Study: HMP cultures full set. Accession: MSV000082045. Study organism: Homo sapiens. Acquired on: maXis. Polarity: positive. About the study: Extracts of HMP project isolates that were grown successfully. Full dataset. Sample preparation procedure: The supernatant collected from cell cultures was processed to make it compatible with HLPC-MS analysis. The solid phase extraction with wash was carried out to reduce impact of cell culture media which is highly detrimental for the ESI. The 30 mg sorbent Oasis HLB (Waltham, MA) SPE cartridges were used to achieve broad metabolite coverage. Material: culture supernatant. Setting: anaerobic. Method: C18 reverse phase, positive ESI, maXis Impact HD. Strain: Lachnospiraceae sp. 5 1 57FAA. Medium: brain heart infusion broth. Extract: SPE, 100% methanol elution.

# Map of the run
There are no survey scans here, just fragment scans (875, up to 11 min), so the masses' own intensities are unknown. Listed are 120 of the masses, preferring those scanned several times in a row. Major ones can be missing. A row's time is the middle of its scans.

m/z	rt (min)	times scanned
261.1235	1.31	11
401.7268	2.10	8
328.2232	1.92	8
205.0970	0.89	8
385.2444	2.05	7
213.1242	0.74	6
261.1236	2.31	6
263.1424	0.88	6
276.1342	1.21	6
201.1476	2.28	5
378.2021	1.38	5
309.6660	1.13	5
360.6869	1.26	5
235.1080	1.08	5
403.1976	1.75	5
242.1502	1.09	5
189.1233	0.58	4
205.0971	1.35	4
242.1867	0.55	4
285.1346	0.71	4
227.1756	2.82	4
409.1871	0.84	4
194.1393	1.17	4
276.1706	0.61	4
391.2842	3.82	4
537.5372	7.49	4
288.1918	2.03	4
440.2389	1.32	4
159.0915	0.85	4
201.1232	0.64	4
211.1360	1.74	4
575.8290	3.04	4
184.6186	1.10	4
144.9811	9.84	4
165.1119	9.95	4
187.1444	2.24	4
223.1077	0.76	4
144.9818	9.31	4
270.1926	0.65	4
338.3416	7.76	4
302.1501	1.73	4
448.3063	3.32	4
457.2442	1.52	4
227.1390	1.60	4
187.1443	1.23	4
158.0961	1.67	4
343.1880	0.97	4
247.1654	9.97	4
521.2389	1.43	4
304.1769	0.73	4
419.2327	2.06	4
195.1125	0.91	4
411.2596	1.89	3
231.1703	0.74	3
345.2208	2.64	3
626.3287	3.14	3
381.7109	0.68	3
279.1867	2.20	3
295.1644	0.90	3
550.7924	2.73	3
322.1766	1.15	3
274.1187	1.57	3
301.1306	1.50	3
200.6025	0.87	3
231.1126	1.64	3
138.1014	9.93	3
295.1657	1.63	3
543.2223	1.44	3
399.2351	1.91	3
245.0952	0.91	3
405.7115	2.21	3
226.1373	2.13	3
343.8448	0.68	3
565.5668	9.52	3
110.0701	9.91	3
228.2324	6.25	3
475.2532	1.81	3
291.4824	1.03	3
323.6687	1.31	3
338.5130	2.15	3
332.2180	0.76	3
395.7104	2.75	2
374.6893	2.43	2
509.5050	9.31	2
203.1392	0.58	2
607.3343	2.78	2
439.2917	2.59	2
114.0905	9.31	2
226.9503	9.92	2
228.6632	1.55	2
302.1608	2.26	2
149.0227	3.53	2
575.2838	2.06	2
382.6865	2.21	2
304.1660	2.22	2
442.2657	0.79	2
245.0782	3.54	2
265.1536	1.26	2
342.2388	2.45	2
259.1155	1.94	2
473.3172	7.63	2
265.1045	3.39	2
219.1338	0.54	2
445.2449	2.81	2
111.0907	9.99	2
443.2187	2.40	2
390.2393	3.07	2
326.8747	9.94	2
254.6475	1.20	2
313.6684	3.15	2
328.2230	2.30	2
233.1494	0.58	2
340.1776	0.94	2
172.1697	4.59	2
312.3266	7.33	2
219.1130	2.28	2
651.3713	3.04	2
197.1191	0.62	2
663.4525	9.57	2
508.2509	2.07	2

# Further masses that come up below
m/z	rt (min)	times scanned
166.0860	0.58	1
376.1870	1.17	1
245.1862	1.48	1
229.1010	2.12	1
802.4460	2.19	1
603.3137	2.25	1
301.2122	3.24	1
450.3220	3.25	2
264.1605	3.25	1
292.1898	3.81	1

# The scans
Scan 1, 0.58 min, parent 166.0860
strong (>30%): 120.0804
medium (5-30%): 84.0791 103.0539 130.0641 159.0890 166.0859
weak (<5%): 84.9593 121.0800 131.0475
Mass differences fit 2 H2O to 130.0641. [M+H]+ of C9H11NO2, probably Phenylalanine, NC(Cc1ccccc1)C(=O)O. This scan alone may not settle the call.
Chance of each structure for C9H11NO2 [M+H]+: Phenylalanine, NC(Cc1ccccc1)C(=O)O 0.82 | none of these 0.18

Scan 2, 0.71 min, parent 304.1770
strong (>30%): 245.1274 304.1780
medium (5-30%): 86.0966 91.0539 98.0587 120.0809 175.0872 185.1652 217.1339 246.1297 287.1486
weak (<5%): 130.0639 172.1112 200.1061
Mass differences fit NH3 to 287.1486. Assigned ions: 245.1274 C14H17N2O2+, 217.1339 C13H17N2O+, 98.0587 C5H8NO+. [M+H]+ of C15H21N5O2; probably N=C(N)NCCCC1NC(=O)C(Cc2ccccc2)NC1=O or a near isomer. Likely class: Carboxylic acids and derivatives.

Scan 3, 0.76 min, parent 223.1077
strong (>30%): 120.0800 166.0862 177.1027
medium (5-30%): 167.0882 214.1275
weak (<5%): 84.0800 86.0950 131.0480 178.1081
Neutral losses: CH2O2 (formic acid (or H2O + CO)) to 177.1027. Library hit: Glycyl-L-phenylalanine; C11H14N2O3; [M+H]+; NCC(=O)NC(Cc1ccccc1)C(=O)O. Isomers are not excluded. (Carboxylic acids and derivatives)

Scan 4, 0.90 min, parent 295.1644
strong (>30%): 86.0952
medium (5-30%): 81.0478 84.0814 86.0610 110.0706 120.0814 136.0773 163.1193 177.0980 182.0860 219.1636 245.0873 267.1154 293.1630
[M+H]+ of C15H22N2O4; a weak lead is H-Leu-Tyr-OH, CC(C)CC(N)C(=O)NC(Cc1ccc(O)cc1)C(=O)O or something close to it. Likely class: Carboxylic acids and derivatives.
Chance of each structure for C15H22N2O4 [M+H]+: H-Leu-Tyr-OH, CC(C)CC(N)C(=O)NC(Cc1ccc(O)cc1)C(=O)O 0.22 | Ile-Tyr, CCC(C)C(N)C(=O)NC(Cc1ccc(O)cc1)C(=O)O 0.06 | none of these 0.72

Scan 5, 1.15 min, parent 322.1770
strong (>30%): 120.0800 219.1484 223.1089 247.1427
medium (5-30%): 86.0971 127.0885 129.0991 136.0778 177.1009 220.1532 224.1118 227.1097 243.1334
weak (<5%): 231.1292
Mass differences fit C2H5NO2 to 247.1427. Assigned ions: 247.1427 C14H19N2O2+, 219.1484 C13H19N2O+, 177.1009 C10H13N2O+. [M+H]+ of C16H23N3O4; probably Val-Phe-Gly, CC(C)C(N)C(=O)NC(Cc1ccccc1)C(=O)NCC(=O)O or a near isomer. Likely class: Polypeptides.

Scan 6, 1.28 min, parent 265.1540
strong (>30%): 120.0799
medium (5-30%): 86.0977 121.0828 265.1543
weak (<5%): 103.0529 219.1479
Phenylalanylvaline, CC(C)C(NC(=O)C(N)Cc1ccccc1)C(=O)O or a close isomer (C14H20N2O3, [M+H]+). Likely class: Carboxylic acids and derivatives.

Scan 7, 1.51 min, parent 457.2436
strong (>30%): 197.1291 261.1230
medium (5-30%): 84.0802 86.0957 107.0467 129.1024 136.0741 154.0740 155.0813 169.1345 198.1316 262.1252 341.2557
[M+H]+ of C24H32N4O5; a weak lead is Mabetailiamide, CC(C)C1NC(=O)C2CCCN2C(=O)C(Cc2ccc(O)cc2)NC(=O)C2CCCN2C1=O or something close to it. Likely class: Carboxylic acids and derivatives.

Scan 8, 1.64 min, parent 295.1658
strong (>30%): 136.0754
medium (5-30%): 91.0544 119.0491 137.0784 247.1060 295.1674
C15H22N2O4, [M+H]+: H-Tyr-Leu-OH or an isomer (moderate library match). CC(C)CC(NC(=O)C(N)Cc1ccc(O)cc1)C(=O)O Alternative with the same formula: H-Tyr-Ile-OH (CCC(C)C(NC(=O)C(N)Cc1ccc(O)cc1)C(=O)O). Compound class: Organic acids and derivatives / Carboxylic acids and derivatives.

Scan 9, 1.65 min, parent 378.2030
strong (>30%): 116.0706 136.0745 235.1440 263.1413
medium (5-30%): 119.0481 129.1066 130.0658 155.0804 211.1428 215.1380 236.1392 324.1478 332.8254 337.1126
Assigned ions: 235.1440 C13H19N2O2+, 136.0745 C8H10NO+, 116.0706 C5H10NO2+. [M+H]+ of C19H27N3O5; probably Tyr-Val-Pro, CC(C)C(NC(=O)C(N)Cc1ccc(O)cc1)C(=O)N1CCCC1C(=O)O or a near isomer. Likely class: Carboxylic acids and derivatives.

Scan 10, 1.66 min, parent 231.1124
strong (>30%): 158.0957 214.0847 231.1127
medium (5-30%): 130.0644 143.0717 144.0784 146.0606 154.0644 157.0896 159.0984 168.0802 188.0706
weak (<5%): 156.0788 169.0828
[M+H]+, C13H14N2O2, CC1NC(C(=O)O)Cc2c1[nH]c1ccccc21, Tetrahydroharman-3-carboxylic acid [level 2]. Belongs to Alkaloids and derivatives / Harmala alkaloids.

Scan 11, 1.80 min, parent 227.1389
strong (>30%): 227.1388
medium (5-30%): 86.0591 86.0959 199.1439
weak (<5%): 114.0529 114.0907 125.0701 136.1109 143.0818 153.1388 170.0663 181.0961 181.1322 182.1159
Neutral losses: CO (carbon monoxide) to 199.1439. Diagnostic: 86.0959 leucine/isoleucine immonium. cyclo(L-Leu-L-4-Hyp), C11H18N2O3, [M+H]+, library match (level 2). SMILES CC(C)CC1NC(=O)C2CC(O)CN2C1=O A positional isomer or stereoisomer could give the same spectrum. Belongs to Organic acids and derivatives / Carboxylic acids and derivatives.

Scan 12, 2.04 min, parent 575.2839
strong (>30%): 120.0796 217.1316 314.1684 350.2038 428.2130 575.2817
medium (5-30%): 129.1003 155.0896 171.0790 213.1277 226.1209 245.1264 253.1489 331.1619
[M+H]+ of C27H38N6O8; a weak lead is NC(=O)CCC(NC(=O)C1CCCN1C(=O)C1CCCN1C(=O)C(N)Cc1ccccc1)C(=O)NC(CO)C(=O)O or something close to it. Likely class: Polypeptides. This scan alone may not settle the call.

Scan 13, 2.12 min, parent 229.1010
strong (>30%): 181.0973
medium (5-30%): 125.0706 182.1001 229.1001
Mass differences fit CH4S to 181.0973. Fragments: 181.0973 C9H13N2O2+, 125.0706 C6H9N2O+. [M+H]+ of C10H16N2O2S; a weak lead is cyclo(methionylpropyl), CSCCC1NC(=O)C2CCCN2C1=O or something close to it.

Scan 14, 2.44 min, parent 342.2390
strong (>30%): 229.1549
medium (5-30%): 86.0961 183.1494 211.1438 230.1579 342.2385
Neutral formula C17H31N3O4 ([M+H]+); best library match diprotin A, SMILES C1CC(C(=O)NC(C(=O)O)C(C)CC)N(C(=O)C(N)C(C)CC)C1. Stereochemistry is not determined. Class: Organic acids and derivatives / Carboxylic acids and derivatives.

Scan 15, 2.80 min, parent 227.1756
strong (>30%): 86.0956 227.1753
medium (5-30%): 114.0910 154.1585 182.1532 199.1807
Mass differences fit CO to 199.1807, CH3NO to 182.1532. [M+H]+ of C12H22N2O2; a weak lead is Cyclo(L-leucyl-leucyl), CC(C)CC1NC(=O)C(CC(C)C)NC1=O or something close to it. Likely class: Carboxylic acids and derivatives.

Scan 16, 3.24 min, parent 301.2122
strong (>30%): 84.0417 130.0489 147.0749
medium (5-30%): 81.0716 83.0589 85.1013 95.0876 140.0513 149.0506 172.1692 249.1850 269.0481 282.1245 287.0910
Mass differences fit C5H7NO3 to 172.1692. [M+H]+ of C15H28N2O4; probably Gln-C10:0, CCCCCCCCCC(=O)NC(CCC(N)=O)C(=O)O or a near isomer. Likely class: Carboxylic acids and derivatives.
Chance of each structure for C15H28N2O4 [M+H]+: Gln-C10:0, CCCCCCCCCC(=O)NC(CCC(N)=O)C(=O)O 0.22 | none of these 0.78

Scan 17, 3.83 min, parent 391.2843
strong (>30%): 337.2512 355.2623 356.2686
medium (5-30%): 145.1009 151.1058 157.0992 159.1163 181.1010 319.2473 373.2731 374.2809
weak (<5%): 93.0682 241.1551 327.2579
Assigned product ions: 355.2623 C24H35O2+, 337.2512 C24H33O+. Formula C24H38O4, ion [M+H]+. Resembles 3a,7k-chenodeoxy-cholic-acid (CC(CCC(=O)O)C1CCC2C3C(=O)CC4CC(O)CCC4(C)C3CCC12C) but not peak for peak; possibly an isomer. Compound class: Lipids and lipid-like molecules > Steroids and steroid derivatives.

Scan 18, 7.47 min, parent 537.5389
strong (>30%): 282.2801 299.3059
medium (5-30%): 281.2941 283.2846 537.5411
Peaks explained: 299.3059 C18H39N2O+, 282.2801 C18H36NO+, 281.2941 C18H37N2+. [M+H]+ of C34H68N2O2; a weak lead is N-[2-(hexadecanoylamino)ethyl]hexadecanamide, CCCCCCCCCCCCCCCC(=O)NCCNC(=O)CCCCCCCCCCCCCCC or something close to it. Likely class: Fatty Acyls.

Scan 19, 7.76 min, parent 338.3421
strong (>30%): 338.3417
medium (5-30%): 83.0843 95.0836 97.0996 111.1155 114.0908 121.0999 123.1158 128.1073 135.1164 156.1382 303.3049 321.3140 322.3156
C22H43NO, seen as [M+H]+: FA 22:1 amide. Double-bond position and branching are not determined. Compound class: fatty acid amide.

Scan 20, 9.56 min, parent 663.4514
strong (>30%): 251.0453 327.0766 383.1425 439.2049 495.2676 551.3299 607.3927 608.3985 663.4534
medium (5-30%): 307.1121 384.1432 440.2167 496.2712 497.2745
Neutral losses: C4H8 (butene) to 607.3927. C42H63O4P, [M+H]+: Tris(2,4-di-tert-butylphenyl)phosphate or an isomer (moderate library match). O(c1ccc(C(C)(C)C)cc1C(C)(C)C)P(=O)(Oc1ccc(C(C)(C)C)cc1C(C)(C)C)Oc1ccc(C(C)(C)C)cc1C(C)(C)C. Class: Organic phosphoric acids and derivatives.

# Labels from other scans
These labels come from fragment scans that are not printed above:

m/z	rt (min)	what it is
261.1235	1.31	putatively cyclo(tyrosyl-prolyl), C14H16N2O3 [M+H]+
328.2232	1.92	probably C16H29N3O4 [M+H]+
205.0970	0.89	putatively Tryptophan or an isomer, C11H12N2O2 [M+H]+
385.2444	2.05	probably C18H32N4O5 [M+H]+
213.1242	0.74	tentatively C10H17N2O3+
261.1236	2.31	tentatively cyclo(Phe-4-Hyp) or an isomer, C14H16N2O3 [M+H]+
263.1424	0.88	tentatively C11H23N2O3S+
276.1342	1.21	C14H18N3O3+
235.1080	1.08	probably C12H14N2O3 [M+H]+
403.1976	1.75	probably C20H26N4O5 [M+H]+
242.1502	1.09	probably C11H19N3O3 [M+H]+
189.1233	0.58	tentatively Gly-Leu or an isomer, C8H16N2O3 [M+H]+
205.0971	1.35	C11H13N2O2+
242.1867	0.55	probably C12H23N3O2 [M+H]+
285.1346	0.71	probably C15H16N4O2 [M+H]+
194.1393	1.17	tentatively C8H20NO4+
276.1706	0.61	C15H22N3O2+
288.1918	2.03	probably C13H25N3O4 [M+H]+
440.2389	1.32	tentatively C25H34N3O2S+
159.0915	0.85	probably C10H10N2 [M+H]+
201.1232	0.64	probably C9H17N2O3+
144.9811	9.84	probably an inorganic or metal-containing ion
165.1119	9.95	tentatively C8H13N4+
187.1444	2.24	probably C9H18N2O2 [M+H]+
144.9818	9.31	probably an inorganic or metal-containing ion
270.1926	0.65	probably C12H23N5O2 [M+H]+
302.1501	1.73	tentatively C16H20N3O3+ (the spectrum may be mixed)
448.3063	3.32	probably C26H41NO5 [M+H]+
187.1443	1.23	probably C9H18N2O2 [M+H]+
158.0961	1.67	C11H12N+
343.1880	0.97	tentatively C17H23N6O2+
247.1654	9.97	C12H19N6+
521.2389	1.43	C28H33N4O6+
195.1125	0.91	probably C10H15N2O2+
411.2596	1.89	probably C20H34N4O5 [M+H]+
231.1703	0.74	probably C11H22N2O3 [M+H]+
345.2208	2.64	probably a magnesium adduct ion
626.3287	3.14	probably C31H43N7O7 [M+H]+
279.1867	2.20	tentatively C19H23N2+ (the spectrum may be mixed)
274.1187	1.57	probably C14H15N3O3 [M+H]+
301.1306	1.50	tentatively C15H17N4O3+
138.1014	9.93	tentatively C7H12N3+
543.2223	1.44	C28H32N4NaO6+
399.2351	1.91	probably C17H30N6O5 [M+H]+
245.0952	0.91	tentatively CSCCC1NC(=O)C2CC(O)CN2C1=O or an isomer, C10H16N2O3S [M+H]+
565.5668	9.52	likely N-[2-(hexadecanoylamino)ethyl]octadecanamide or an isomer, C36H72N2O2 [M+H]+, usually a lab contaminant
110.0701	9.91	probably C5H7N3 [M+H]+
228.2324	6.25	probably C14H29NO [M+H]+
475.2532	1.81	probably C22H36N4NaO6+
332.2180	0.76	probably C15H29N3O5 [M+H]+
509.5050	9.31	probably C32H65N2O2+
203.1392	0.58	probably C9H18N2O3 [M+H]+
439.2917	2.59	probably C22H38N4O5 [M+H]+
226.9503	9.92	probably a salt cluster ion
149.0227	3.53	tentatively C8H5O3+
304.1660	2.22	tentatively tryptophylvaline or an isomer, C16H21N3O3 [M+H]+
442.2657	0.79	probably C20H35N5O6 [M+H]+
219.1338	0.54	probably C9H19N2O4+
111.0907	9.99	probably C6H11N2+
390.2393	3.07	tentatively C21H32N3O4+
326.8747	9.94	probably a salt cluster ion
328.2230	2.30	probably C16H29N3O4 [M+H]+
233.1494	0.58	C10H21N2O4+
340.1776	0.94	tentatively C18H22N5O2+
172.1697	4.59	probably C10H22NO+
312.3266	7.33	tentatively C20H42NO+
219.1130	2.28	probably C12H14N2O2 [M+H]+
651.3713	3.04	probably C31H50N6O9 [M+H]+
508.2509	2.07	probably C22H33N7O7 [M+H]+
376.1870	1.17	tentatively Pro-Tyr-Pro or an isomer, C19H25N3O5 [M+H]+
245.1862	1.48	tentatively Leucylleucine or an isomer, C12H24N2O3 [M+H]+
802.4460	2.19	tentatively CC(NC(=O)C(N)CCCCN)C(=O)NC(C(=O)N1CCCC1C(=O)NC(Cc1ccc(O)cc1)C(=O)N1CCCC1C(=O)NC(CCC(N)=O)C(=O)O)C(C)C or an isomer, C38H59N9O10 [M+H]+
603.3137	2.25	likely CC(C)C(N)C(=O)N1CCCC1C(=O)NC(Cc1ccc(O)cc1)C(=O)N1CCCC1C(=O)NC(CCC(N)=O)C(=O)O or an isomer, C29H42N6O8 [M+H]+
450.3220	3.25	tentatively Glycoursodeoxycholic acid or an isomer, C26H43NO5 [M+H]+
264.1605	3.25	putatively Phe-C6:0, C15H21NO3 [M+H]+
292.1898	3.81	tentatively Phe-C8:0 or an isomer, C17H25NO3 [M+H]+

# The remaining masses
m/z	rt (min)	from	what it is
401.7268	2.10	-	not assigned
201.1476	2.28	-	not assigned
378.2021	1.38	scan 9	likely Tyr-Val-Pro or an isomer, C19H27N3O5 [M+H]+
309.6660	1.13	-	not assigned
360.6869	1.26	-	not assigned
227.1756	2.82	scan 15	tentatively Cyclo(L-leucyl-leucyl) or an isomer, C12H22N2O2 [M+H]+
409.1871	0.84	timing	probably [2M+H]+ of the molecule that gives 205.0970 (putatively Tryptophan or an isomer)
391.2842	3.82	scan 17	tentatively 3a,7k-chenodeoxy-cholic-acid or an isomer, C24H38O4 [M+H]+
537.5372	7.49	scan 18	tentatively N-[2-(hexadecanoylamino)ethyl]hexadecanamide or an isomer, C34H68N2O2 [M+H]+, usually a lab contaminant
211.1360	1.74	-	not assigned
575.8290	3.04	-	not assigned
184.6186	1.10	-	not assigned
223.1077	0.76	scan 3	putatively Glycyl-L-phenylalanine, C11H14N2O3 [M+H]+
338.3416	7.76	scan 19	putatively FA 22:1 amide, C22H43NO [M+H]+, usually a lab contaminant
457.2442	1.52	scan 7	tentatively Mabetailiamide or an isomer, C24H32N4O5 [M+H]+
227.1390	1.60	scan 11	putatively cyclo(L-Leu-L-4-Hyp) or an isomer, C11H18N2O3 [M+H]+
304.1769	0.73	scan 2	likely N=C(N)NCCCC1NC(=O)C(Cc2ccccc2)NC1=O or an isomer, C15H21N5O2 [M+H]+
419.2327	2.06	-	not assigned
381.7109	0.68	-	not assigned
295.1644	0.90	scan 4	tentatively H-Leu-Tyr-OH or an isomer, C15H22N2O4 [M+H]+
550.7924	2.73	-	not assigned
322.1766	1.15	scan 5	likely Val-Phe-Gly or an isomer, C16H23N3O4 [M+H]+
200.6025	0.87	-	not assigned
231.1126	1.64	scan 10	putatively Tetrahydroharman-3-carboxylic acid, C13H14N2O2 [M+H]+
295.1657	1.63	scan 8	tentatively H-Tyr-Leu-OH or an isomer, C15H22N2O4 [M+H]+
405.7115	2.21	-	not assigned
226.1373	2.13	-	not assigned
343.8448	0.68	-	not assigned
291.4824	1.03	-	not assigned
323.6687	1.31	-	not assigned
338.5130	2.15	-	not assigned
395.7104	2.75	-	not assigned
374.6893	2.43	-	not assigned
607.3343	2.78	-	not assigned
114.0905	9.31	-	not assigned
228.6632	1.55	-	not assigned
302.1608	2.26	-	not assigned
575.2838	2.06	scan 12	tentatively NC(=O)CCC(NC(=O)C1CCCN1C(=O)C1CCCN1C(=O)C(N)Cc1ccccc1)C(=O)NC(CO)C(=O)O or an isomer, C27H38N6O8 [M+H]+
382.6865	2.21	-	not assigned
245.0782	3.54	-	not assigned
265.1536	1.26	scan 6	Phenylalanylvaline or an isomer, C14H20N2O3 [M+H]+
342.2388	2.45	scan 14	putatively diprotin A or an isomer, C17H31N3O4 [M+H]+
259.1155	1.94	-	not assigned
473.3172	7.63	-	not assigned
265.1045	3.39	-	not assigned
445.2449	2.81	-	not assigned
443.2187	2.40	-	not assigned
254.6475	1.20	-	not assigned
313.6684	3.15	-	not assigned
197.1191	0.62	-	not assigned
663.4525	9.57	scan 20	tentatively Tris(2,4-di-tert-butylphenyl)phosphate or an isomer, C42H63O4P [M+H]+, usually a lab contaminant
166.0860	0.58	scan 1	likely Phenylalanine, C9H11NO2 [M+H]+
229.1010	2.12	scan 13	tentatively cyclo(methionylpropyl) or an isomer, C10H16N2O2S [M+H]+
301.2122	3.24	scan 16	likely Gln-C10:0 or an isomer, C15H28N2O4 [M+H]+

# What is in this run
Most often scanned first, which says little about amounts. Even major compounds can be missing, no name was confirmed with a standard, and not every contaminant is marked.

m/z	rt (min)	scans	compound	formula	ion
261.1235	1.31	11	putatively cyclo(tyrosyl-prolyl)	C14H16N2O3	[M+H]+
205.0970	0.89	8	putatively Tryptophan or an isomer	C11H12N2O2	[M+H]+
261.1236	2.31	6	tentatively cyclo(Phe-4-Hyp) or an isomer	C14H16N2O3	[M+H]+
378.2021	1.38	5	likely Tyr-Val-Pro or an isomer	C19H27N3O5	[M+H]+
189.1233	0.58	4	tentatively Gly-Leu or an isomer	C8H16N2O3	[M+H]+
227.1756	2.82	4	tentatively Cyclo(L-leucyl-leucyl) or an isomer	C12H22N2O2	[M+H]+
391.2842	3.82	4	tentatively 3a,7k-chenodeoxy-cholic-acid or an isomer	C24H38O4	[M+H]+
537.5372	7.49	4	tentatively N-[2-(hexadecanoylamino)ethyl]hexadecanamide or an isomer, usually a lab contaminant	C34H68N2O2	[M+H]+
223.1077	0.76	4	putatively Glycyl-L-phenylalanine	C11H14N2O3	[M+H]+
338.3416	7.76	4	putatively FA 22:1 amide, usually a lab contaminant	C22H43NO	[M+H]+
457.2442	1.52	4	tentatively Mabetailiamide or an isomer	C24H32N4O5	[M+H]+
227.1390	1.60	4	putatively cyclo(L-Leu-L-4-Hyp) or an isomer	C11H18N2O3	[M+H]+
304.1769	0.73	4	likely N=C(N)NCCCC1NC(=O)C(Cc2ccccc2)NC1=O or an isomer	C15H21N5O2	[M+H]+
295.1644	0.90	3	tentatively H-Leu-Tyr-OH or an isomer	C15H22N2O4	[M+H]+
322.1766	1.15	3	likely Val-Phe-Gly or an isomer	C16H23N3O4	[M+H]+
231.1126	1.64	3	putatively Tetrahydroharman-3-carboxylic acid	C13H14N2O2	[M+H]+
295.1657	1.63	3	tentatively H-Tyr-Leu-OH or an isomer	C15H22N2O4	[M+H]+
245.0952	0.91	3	tentatively CSCCC1NC(=O)C2CC(O)CN2C1=O or an isomer	C10H16N2O3S	[M+H]+
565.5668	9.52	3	likely N-[2-(hexadecanoylamino)ethyl]octadecanamide or an isomer, usually a lab contaminant	C36H72N2O2	[M+H]+
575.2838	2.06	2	tentatively NC(=O)CCC(NC(=O)C1CCCN1C(=O)C1CCCN1C(=O)C(N)Cc1ccccc1)C(=O)NC(CO)C(=O)O or an isomer	C27H38N6O8	[M+H]+
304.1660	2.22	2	tentatively tryptophylvaline or an isomer	C16H21N3O3	[M+H]+
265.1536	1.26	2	Phenylalanylvaline or an isomer	C14H20N2O3	[M+H]+
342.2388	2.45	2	putatively diprotin A or an isomer	C17H31N3O4	[M+H]+
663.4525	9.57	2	tentatively Tris(2,4-di-tert-butylphenyl)phosphate or an isomer, usually a lab contaminant	C42H63O4P	[M+H]+
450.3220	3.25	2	tentatively Glycoursodeoxycholic acid or an isomer	C26H43NO5	[M+H]+
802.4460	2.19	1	tentatively CC(NC(=O)C(N)CCCCN)C(=O)NC(C(=O)N1CCCC1C(=O)NC(Cc1ccc(O)cc1)C(=O)N1CCCC1C(=O)NC(CCC(N)=O)C(=O)O)C(C)C or an isomer	C38H59N9O10	[M+H]+
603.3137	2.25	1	likely CC(C)C(N)C(=O)N1CCCC1C(=O)NC(Cc1ccc(O)cc1)C(=O)N1CCCC1C(=O)NC(CCC(N)=O)C(=O)O or an isomer	C29H42N6O8	[M+H]+
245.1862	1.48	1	tentatively Leucylleucine or an isomer	C12H24N2O3	[M+H]+
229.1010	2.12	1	tentatively cyclo(methionylpropyl) or an isomer	C10H16N2O2S	[M+H]+
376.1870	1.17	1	tentatively Pro-Tyr-Pro or an isomer	C19H25N3O5	[M+H]+
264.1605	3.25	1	putatively Phe-C6:0	C15H21NO3	[M+H]+
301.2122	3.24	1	likely Gln-C10:0 or an isomer	C15H28N2O4	[M+H]+
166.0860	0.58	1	likely Phenylalanine	C9H11NO2	[M+H]+
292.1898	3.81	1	tentatively Phe-C8:0 or an isomer	C17H25NO3	[M+H]+